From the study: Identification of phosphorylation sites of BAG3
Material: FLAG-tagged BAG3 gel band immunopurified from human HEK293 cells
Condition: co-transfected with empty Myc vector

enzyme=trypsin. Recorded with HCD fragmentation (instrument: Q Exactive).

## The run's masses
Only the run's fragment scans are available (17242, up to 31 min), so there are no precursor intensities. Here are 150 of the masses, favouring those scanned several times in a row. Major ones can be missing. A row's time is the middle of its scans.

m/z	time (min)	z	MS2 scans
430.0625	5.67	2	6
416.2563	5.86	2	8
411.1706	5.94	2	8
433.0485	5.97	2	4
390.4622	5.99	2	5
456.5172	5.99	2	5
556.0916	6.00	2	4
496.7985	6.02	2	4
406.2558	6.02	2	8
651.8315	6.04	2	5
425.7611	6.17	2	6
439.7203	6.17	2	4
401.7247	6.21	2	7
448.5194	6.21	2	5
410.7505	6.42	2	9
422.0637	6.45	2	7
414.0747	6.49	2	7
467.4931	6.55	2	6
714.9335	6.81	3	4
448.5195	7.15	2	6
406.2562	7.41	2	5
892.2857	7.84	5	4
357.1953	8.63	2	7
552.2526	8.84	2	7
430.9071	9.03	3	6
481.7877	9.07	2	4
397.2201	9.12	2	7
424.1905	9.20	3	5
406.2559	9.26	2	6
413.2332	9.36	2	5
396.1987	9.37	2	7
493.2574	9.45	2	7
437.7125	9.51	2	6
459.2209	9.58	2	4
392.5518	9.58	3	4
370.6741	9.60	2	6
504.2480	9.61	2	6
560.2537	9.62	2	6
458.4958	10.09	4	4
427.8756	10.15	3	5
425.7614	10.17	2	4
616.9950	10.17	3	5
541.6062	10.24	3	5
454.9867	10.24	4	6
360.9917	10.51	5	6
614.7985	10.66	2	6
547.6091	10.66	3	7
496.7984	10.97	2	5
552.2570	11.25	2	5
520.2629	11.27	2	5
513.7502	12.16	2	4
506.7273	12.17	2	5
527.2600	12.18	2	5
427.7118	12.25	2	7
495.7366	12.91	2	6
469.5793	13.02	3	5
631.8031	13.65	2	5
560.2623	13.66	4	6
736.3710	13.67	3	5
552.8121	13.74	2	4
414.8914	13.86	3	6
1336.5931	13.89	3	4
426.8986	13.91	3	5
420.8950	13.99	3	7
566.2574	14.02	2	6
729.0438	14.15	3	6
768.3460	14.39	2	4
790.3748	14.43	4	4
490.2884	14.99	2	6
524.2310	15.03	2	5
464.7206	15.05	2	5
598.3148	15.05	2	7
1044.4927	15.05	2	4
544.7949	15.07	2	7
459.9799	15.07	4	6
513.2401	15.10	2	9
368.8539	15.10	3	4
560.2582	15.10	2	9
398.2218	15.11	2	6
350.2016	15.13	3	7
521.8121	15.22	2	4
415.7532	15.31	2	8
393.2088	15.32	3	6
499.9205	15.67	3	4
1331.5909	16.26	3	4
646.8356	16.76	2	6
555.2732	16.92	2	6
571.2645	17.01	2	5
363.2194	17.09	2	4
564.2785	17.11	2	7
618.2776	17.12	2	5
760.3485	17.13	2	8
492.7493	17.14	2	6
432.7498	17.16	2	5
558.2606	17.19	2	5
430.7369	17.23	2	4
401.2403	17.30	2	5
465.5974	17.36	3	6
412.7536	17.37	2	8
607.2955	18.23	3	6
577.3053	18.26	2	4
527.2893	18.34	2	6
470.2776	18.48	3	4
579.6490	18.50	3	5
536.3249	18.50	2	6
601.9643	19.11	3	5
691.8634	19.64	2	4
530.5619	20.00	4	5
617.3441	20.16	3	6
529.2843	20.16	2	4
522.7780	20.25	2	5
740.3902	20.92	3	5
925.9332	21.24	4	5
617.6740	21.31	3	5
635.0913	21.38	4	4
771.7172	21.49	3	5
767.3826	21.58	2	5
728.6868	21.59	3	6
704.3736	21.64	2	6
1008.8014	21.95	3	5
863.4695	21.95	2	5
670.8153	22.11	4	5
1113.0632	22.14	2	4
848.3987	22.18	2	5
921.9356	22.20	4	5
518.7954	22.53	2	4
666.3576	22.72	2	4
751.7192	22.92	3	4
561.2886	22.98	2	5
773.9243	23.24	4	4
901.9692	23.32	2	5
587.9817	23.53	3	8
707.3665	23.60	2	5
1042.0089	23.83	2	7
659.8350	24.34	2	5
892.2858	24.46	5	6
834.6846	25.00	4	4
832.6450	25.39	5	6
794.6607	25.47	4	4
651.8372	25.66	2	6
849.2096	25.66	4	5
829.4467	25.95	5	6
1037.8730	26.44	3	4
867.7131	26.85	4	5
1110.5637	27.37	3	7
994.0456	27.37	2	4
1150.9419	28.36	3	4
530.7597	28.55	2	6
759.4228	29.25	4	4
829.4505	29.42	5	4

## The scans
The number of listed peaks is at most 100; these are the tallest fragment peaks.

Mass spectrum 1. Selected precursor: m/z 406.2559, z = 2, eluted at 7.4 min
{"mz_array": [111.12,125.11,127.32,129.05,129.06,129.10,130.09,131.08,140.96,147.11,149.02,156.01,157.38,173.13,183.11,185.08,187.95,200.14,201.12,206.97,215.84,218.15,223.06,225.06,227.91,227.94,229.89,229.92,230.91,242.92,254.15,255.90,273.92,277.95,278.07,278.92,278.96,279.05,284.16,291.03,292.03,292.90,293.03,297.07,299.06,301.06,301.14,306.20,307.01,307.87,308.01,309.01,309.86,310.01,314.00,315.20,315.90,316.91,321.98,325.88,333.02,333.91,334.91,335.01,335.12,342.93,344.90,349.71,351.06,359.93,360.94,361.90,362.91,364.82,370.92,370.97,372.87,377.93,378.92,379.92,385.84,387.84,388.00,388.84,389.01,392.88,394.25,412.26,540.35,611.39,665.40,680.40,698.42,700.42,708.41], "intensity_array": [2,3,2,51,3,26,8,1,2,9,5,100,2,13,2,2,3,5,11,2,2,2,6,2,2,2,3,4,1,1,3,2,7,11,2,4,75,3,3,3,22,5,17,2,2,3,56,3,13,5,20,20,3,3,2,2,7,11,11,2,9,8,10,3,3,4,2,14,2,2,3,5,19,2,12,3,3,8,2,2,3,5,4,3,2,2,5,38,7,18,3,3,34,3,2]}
Leading candidate: LSAKPPAK - 0.99
Peak assignments:
129.10  y1-H2O
130.09  y1-NH3
147.11  y1
173.13  a2
183.11  b2-H2O
200.14  y2-H2O
201.12  b2
218.15  y2
254.15  b3-H2O
306.20  y6^2
315.20  y3
349.71  y7^2
394.25  y4-H2O
412.26  y4
540.35  y5
611.39  y6
665.40  b7
698.42  y7

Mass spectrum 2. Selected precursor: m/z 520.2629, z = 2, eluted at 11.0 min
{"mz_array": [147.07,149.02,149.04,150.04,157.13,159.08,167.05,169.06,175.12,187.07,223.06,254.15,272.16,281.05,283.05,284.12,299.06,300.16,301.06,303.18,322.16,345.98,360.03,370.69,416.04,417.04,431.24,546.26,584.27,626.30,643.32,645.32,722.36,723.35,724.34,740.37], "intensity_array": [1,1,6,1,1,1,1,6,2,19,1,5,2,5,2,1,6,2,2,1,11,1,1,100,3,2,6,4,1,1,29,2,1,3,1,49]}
Leading candidate: EGIPPDQQR - 0.99
Peak assignments:
159.08  a2
169.06  b2-H2O
175.12  y1
187.07  b2
272.16  a3
300.16  b3
303.18  y2
322.16  y5^2
370.69  y6^2
431.24  y3
546.26  y4
626.30  y5-NH3
643.32  y5
722.36  y6-H2O
723.35  y6-NH3
740.37  y6

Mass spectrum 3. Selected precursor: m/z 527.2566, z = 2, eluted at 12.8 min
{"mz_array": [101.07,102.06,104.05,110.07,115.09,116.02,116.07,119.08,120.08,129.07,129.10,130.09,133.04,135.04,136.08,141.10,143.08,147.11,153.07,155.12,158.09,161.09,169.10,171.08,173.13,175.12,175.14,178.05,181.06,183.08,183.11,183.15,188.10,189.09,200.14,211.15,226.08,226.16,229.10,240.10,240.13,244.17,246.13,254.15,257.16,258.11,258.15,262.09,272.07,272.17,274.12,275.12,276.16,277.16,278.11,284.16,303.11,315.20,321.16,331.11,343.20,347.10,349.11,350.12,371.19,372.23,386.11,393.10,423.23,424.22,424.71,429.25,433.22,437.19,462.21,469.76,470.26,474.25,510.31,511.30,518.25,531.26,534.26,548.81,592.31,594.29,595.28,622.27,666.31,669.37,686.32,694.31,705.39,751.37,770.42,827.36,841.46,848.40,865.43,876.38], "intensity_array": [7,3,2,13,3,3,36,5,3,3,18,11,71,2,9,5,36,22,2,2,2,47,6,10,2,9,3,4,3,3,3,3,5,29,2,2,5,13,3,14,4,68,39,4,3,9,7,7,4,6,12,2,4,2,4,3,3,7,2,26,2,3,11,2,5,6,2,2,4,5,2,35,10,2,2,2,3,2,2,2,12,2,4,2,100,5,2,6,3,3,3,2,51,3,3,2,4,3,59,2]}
Leading candidate: STC(cam)IYGGAPK - 0.99
Peak assignments:
101.07  internal GA-CO
129.07  internal GA
129.10  y1-H2O
130.09  y1-NH3
133.04  imm. C(cam)
136.08  imm. Y
141.10  internal AP-CO
147.11  y1
161.09  a2
169.10  internal AP
171.08  b2-H2O
189.09  b2
226.16  y2-H2O
244.17  y2
246.13  internal C(cam)I-CO
262.09  internal TC(cam)
274.12  internal C(cam)I
277.16  internal IY
278.11  internal YGG
315.20  y3
331.11  b3-H2O
372.23  y4
424.71  y8-NH3^2
429.25  y5
433.22  y8^2
437.19  internal C(cam)IY
462.21  b4
592.31  y6
705.39  y7
848.40  y8-NH3
865.43  y8

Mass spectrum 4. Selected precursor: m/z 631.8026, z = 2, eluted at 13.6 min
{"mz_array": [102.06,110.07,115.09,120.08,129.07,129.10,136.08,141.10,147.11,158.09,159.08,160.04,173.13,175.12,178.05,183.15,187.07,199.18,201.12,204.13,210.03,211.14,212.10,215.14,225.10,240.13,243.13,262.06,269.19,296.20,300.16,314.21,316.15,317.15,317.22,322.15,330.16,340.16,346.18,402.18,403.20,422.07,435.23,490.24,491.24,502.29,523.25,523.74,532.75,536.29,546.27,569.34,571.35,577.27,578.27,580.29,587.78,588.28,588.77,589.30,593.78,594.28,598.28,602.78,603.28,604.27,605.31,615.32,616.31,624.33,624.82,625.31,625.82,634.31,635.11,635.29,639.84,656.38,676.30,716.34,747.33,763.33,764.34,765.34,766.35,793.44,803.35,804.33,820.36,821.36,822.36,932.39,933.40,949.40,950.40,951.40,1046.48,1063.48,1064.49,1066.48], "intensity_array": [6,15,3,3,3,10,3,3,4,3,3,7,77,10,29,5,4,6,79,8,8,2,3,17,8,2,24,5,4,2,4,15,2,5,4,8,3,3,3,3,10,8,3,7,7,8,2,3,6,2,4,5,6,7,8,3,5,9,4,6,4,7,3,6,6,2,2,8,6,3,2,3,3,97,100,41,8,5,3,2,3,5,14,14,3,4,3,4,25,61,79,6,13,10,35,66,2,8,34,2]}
Leading candidate: SLLEGEGSSGGGGR - 0.99
Peak assignments:
102.06  imm. E
158.09  y1-NH3
173.13  a2
175.12  y1
201.12  b2
296.20  b3-H2O
300.16  internal LEG
314.21  b3
346.18  y4
403.20  y5
490.24  y6
577.27  y7
588.28  y13^2
763.33  y9
820.36  y10
949.40  y11

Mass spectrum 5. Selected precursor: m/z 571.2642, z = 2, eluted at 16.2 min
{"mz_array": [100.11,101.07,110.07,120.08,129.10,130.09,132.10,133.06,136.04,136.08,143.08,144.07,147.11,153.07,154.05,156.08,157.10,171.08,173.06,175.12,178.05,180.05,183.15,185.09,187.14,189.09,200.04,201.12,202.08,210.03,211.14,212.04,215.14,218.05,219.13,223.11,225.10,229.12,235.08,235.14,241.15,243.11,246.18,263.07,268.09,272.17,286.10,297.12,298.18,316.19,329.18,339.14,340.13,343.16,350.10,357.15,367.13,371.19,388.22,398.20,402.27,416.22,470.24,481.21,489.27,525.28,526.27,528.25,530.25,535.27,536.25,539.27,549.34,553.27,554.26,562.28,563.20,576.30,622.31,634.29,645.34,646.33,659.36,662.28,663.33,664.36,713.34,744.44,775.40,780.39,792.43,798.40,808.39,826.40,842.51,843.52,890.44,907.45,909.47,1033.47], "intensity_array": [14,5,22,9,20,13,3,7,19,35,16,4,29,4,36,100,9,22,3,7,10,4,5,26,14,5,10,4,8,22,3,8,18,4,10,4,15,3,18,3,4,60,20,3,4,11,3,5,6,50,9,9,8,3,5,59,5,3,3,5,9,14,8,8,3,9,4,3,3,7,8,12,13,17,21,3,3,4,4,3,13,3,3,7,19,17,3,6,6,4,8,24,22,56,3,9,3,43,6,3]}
Leading candidate: SM(ox)DQDFGVVK - 0.99
Peak assignments:
101.07  imm. Q
120.08  imm. F
129.10  y1-H2O
130.09  y1-NH3
147.11  y1
171.08  b2-CH4SO
235.08  b2
246.18  y2
286.10  b3-CH4SO
350.10  b3
402.27  y4
539.27  p-CH4SO^2
549.34  y5
775.40  y7-NH3
792.43  y7
907.45  y8

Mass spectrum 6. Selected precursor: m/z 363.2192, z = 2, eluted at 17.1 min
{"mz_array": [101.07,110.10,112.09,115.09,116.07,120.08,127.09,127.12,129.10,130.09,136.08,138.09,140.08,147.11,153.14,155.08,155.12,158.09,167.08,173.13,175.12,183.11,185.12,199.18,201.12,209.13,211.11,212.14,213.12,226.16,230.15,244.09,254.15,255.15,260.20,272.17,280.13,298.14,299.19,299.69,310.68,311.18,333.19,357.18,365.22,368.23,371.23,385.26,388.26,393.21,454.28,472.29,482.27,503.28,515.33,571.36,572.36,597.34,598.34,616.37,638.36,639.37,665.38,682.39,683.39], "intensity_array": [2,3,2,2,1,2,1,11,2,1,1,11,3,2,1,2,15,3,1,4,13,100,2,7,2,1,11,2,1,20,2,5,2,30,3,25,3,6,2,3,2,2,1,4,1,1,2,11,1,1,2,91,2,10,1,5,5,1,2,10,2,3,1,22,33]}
Leading candidate: VPSGLPR - 0.75
Peak assignments:
112.09  imm. R-NH3
158.09  y1-NH3
175.12  y1
255.15  y2-NH3
272.17  y2
368.23  y3-NH3
385.26  y3

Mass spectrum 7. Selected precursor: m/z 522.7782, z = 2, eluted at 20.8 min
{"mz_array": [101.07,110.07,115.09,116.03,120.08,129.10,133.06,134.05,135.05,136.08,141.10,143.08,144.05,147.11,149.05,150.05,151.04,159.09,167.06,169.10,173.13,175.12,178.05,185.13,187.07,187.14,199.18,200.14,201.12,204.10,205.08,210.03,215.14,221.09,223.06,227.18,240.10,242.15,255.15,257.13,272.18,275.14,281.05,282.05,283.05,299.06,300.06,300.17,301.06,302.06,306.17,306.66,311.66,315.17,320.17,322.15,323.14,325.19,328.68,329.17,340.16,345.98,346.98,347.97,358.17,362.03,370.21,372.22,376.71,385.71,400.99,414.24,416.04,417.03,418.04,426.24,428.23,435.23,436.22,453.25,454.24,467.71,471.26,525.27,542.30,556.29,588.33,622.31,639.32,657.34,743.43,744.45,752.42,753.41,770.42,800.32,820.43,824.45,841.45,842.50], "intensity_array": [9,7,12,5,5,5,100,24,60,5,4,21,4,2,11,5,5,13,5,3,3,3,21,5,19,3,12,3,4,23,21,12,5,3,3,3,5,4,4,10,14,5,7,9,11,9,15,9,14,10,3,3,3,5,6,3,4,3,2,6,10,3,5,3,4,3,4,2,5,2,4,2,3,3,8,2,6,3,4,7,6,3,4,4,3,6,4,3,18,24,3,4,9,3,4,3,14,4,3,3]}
Leading candidate: WIQQTIAAN - 0.99
Peak assignments:
101.07  imm. Q
116.03  y1-NH3
133.06  y1
159.09  imm. W
187.07  y2-NH3
204.10  y2
257.13  y3-H2O
272.18  a2
275.14  y3
300.17  b2
340.16  internal QQT-H2O
358.17  internal QQT
428.23  b3
471.26  y5-H2O
556.29  b4
639.32  b5-H2O
657.34  b5
752.42  b6-H2O
770.42  b6

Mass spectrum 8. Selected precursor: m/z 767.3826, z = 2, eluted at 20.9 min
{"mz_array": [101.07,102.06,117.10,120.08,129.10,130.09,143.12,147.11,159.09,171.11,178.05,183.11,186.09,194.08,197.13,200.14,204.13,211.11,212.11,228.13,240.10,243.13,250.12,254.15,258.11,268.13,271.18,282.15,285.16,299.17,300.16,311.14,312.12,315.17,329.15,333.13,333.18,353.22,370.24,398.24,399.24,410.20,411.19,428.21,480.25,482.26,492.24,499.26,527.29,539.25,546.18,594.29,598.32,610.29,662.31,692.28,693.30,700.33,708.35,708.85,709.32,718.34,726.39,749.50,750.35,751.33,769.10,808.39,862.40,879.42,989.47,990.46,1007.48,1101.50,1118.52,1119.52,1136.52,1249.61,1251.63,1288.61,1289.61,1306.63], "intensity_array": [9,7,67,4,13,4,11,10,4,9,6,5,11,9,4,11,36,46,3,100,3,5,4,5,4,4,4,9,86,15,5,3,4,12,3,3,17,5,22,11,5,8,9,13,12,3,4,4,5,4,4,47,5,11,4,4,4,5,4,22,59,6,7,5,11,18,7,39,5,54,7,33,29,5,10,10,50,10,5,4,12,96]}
Leading candidate: VQGLEQAVDNFEGK - 0.99
Peak assignments:
101.07  imm. Q
102.06  imm. E
120.08  imm. F
129.10  y1-H2O
130.09  y1-NH3
143.12  internal GL-CO
147.11  y1
171.11  internal GL
186.09  internal QG
200.14  a2
204.13  y2
211.11  b2-NH3
228.13  b2
240.10  internal EQ-H2O
243.13  internal LE
258.11  internal EQ
268.13  b3-NH3
282.15  internal GLE-H2O
285.16  b3
299.17  internal QGL
300.16  internal GLE
311.14  internal EQA-H2O
315.17  y3-H2O
329.15  internal EQA
333.18  y3
370.24  a4
398.24  b4
428.21  internal QGLE
480.25  y4
527.29  b5
594.29  y5
708.85  y13-H2O^2
709.32  y6
808.39  y7
862.40  y8-NH3
879.42  y8
989.47  y9-H2O
990.46  y9-NH3
1007.48  y9
1118.52  y10-H2O
1119.52  y10-H2O M+1
1136.52  y10
1249.61  y11
1288.61  y12-H2O
1289.61  y12-NH3
1306.63  y12

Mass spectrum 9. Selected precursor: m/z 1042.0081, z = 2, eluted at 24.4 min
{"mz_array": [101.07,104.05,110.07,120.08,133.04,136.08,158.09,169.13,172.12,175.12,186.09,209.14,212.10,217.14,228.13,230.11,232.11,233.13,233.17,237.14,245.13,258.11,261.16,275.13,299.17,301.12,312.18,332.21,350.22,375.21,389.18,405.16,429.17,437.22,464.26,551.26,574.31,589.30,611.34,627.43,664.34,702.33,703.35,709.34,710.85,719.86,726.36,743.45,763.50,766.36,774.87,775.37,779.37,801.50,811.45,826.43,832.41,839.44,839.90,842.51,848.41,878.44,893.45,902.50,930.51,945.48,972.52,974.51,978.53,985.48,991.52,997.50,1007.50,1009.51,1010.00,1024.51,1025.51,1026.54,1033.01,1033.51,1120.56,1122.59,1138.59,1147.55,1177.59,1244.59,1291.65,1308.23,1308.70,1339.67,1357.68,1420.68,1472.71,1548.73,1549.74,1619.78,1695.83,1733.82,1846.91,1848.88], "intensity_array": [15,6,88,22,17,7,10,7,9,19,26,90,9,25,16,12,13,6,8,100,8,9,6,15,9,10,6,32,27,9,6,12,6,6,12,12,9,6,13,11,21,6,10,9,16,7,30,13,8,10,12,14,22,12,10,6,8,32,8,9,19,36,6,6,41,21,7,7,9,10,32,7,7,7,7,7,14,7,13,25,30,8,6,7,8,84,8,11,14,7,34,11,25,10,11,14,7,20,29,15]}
Leading candidate: HVINFDLPSDIEEYVHR - 0.90
Peak assignments:
110.07  imm. H
120.08  imm. F
136.08  imm. Y
158.09  y1-NH3
175.12  y1
209.14  a2
228.13  internal IN
237.14  b2
312.18  y2
332.21  b3-H2O
350.22  b3
375.21  internal INF
464.26  b4
574.31  y4
611.34  b5
703.35  y5
726.36  b6
839.44  b7
945.48  y7
1033.01  p-H2O^2
1033.51  p-NH3^2
1147.55  y9
1244.59  y10
1339.67  y11-H2O
1357.68  y11
1472.71  y12
1619.78  y13
1733.82  y14
1846.91  y15

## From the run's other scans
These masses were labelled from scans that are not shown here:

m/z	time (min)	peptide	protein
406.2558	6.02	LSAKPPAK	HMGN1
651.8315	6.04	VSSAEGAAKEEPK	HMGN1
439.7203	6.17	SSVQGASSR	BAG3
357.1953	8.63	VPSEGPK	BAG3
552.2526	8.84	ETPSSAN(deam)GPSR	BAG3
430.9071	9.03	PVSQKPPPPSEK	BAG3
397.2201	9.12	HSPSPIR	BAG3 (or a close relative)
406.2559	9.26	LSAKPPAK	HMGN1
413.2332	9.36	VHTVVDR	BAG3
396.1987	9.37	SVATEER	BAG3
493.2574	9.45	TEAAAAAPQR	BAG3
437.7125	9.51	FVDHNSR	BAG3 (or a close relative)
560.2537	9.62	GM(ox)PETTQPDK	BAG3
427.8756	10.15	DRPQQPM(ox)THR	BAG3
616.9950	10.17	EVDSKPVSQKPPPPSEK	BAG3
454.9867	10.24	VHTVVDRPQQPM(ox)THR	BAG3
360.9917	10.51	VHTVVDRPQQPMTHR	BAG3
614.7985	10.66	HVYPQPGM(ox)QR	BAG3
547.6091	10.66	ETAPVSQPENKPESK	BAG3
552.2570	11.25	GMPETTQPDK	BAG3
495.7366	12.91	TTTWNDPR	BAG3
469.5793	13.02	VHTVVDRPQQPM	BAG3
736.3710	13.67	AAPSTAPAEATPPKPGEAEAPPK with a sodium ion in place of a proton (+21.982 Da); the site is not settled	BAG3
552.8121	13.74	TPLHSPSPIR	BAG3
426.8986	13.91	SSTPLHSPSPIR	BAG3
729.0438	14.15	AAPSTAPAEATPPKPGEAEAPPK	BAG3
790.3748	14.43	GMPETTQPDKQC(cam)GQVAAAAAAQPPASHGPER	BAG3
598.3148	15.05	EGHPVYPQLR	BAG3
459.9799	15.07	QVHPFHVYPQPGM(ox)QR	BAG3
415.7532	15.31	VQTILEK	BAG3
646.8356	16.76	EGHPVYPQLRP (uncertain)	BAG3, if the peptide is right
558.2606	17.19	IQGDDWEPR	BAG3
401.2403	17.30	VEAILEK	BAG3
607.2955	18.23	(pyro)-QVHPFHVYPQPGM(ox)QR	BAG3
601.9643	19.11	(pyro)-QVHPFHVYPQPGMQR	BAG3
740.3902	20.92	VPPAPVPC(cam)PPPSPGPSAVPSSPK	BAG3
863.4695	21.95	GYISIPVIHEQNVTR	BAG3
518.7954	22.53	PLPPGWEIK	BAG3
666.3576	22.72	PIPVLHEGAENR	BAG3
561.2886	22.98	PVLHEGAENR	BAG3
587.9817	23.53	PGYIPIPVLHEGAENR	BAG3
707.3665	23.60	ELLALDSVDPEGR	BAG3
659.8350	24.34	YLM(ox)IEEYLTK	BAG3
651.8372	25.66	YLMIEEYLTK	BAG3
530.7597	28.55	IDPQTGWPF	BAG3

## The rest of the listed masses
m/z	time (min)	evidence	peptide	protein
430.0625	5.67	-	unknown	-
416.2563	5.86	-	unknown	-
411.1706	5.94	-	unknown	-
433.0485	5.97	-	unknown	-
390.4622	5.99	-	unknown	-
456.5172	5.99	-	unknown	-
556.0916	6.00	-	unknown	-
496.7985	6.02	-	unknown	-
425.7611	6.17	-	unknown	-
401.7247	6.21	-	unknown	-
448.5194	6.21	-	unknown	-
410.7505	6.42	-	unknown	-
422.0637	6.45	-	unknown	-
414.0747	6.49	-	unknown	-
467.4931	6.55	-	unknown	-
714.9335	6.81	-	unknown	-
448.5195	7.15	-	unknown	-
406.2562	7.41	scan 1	LSAKPPAK	HMGN1
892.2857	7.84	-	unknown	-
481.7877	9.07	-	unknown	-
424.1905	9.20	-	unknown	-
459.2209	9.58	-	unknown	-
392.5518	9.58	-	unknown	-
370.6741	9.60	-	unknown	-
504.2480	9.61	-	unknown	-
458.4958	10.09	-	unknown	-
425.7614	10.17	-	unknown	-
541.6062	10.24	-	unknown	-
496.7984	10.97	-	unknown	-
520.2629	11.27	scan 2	EGIPPDQQR	UBA52 (or a close relative)
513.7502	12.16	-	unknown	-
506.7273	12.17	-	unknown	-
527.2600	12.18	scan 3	STC(cam)IYGGAPK	DDX17 (or a close relative)
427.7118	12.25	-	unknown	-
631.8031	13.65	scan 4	SLLEGEGSSGGGGR	KRT10 (or a close relative), a contaminant
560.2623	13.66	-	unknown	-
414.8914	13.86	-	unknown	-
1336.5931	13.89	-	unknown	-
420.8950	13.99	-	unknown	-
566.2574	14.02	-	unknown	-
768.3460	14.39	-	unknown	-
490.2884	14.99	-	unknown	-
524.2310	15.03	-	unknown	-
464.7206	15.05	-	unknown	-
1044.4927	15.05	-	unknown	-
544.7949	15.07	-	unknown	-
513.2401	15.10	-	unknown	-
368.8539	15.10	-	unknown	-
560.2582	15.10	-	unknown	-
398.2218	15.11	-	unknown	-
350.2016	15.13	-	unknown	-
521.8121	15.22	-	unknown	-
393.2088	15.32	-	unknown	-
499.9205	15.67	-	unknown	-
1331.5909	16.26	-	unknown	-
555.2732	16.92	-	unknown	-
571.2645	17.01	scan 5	SM(ox)DQDFGVVK	DVL2 (or a close relative)
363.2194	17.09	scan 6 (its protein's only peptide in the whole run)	VPSGLPR (uncertain)	PODN, if the peptide is right (rests on one peptide)
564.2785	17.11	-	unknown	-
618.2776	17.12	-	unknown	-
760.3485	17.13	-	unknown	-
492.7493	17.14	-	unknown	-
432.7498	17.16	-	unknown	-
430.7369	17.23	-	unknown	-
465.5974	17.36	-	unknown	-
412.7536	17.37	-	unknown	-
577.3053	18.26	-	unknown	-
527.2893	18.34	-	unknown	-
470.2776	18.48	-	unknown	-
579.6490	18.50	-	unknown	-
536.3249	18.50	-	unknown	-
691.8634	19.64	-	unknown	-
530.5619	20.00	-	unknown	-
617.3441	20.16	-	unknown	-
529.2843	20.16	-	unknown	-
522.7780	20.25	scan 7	WIQQTIAAN	Trypsin (P00761) of Sus scrofa, a contaminant
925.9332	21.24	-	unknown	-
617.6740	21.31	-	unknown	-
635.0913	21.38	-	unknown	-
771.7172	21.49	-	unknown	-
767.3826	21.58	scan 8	VQGLEQAVDNFEGK	BAG3
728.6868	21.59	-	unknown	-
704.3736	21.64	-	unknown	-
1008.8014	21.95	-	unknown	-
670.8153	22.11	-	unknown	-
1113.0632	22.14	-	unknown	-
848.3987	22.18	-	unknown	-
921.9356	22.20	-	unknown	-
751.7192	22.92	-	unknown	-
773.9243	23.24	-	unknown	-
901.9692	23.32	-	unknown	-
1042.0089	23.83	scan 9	HVINFDLPSDIEEYVHR	DDX3X (or a close relative)
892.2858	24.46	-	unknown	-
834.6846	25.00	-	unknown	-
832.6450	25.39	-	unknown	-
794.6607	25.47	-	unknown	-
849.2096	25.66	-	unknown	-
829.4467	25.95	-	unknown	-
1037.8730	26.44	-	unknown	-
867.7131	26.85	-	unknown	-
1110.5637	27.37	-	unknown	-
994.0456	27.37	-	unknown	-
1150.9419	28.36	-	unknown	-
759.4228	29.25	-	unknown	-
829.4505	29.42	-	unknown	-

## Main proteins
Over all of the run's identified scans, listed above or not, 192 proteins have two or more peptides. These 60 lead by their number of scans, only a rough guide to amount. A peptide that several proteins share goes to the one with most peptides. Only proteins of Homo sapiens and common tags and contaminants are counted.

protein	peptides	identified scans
BAG family molecular chaperone regulator 3 (BAG3, O95817)	264	742
Trypsin (P00761, Sus scrofa), a common contaminant	46	160
Keratin, type II cytoskeletal 1 (KRT1, P04264), a common contaminant	52	86
ATP-dependent RNA helicase DDX1 (DDX1, Q92499)	39	56
Albumin (ALB, P02769, Bos taurus), a common contaminant	45	55
Keratin, type I cytoskeletal 9 (KRT9, P35527), a common contaminant	34	49
Keratin, type I cytoskeletal 10 (KRT10, P13645), a common contaminant	33	49
Polyadenylate-binding protein 1 (PABPC1, P11940)	34	43
Heterogeneous nuclear ribonucleoprotein M (HNRNPM, P52272)	33	42
DNA replication licensing factor MCM7 (MCM7, P33993)	32	36
ATP-dependent RNA helicase DDX3X (DDX3X, O00571)	31	35
ATP-dependent RNA helicase DHX15 (DHX15, O43143)	30	34
Probable ATP-dependent RNA helicase DDX17 (DDX17, Q92841)	30	34
Heat shock 70 kDa protein 1A (HSPA1A, P0DMV8)	27	34
Keratin, type II cytoskeletal 2 epidermal (KRT2, P35908), a common contaminant	28	30
Endoplasmic reticulum chaperone BiP (HSPA5, P11021)	25	29
Segment polarity protein dishevelled homolog DVL-2 (DVL2, O14641)	21	28
Heat shock cognate 71 kDa protein (HSPA8, P11142)	20	28
Non-histone chromosomal protein HMG-14 (HMGN1, P05114)	3	28
Heat shock protein HSP 90-alpha (HSP90AA1, P07900)	26	27
Keratin, type I cytoskeletal 14 (KRT14, P02533), a common contaminant	22	25
Keratin, type II cytoskeletal 5 (KRT5, P13647), a common contaminant	19	22
Interleukin enhancer-binding factor 3 (ILF3, Q12906)	18	22
FMR1-interacting protein NUFIP2 (NUFIP2, Q7Z417)	15	22
Threonine--tRNA ligase 1, cytoplasmic (TARS1, P26639)	18	21
Far upstream element-binding protein 2 (KHSRP, Q92945)	17	21
RNA-binding protein EWS (EWSR1, Q01844)	12	21
Protein PALS1 (PALS1, Q8N3R9)	20	20
Ribosomal protein S6 kinase alpha-3 (RPS6KA3, P51812)	20	20
Junction plakoglobin (JUP, P14923)	19	20
Src substrate cortactin (CTTN, Q14247)	18	20
Plakophilin-3 (PKP3, Q9Y446)	19	19
Heterogeneous nuclear ribonucleoprotein R (HNRNPR, O43390)	15	19
Double-strand break repair protein MRE11 (MRE11, P49959)	18	18
Ubiquitin-ribosomal protein eL40 fusion protein (UBA52, P62987) (or a close relative)	6	18
Ribonucleoside-diphosphate reductase large subunit (RRM1, P23921)	17	17
Melanoma-associated antigen D2 (MAGED2, Q9UNF1)	17	17
Keratin, type II cytoskeletal 6A (KRT6A, P02538), a common contaminant	15	16
Serine/threonine-protein kinase TBK1 (TBK1, Q9UHD2)	15	16
ATPase WRNIP1 (WRNIP1, Q96S55)	14	16
Polyadenylate-binding protein 4 (PABPC4, Q13310)	14	15
Vacuolar protein sorting-associated protein 51 homolog (VPS51, Q9UID3)	14	14
Keratin, type I cytoskeletal 16 (KRT16, P08779), a common contaminant	12	14
Cold shock domain-containing protein E1 (CSDE1, O75534)	13	13
RNA-binding protein FXR2 (FXR2, P51116)	13	13
MICOS complex subunit MIC60 (IMMT, Q16891)	13	13
Heat shock protein HSP 90-beta (HSP90AB1, P08238)	13	13
ATP-dependent RNA helicase DDX18 (DDX18, Q9NVP1)	13	13
Protein transport protein Sec23B (SEC23B, Q15437)	13	13
RNA-binding protein FXR1 (FXR1, P51114)	12	13
X-ray repair cross-complementing protein 5 (XRCC5, P13010)	12	12
Putative RNA polymerase II subunit B1 CTD phosphatase RPAP2 (RPAP2, Q8IXW5)	12	12
WD repeat-containing protein 43 (WDR43, Q15061)	11	12
Nucleolar protein 11 (NOL11, Q9H8H0)	11	11
Glutamine--fructose-6-phosphate aminotransferase [isomerizing] 1 (GFPT1, Q06210)	11	11
Clathrin interactor 1 (CLINT1, Q14677)	11	11
FACT complex subunit SSRP1 (SSRP1, Q08945)	11	11
Cleavage and polyadenylation specificity factor subunit 3 (CPSF3, Q9UKF6)	11	11
Anaphase-promoting complex subunit 5 (ANAPC5, Q9UJX4)	10	10
Eukaryotic peptide chain release factor GTP-binding subunit ERF3A (GSPT1, P15170)	10	10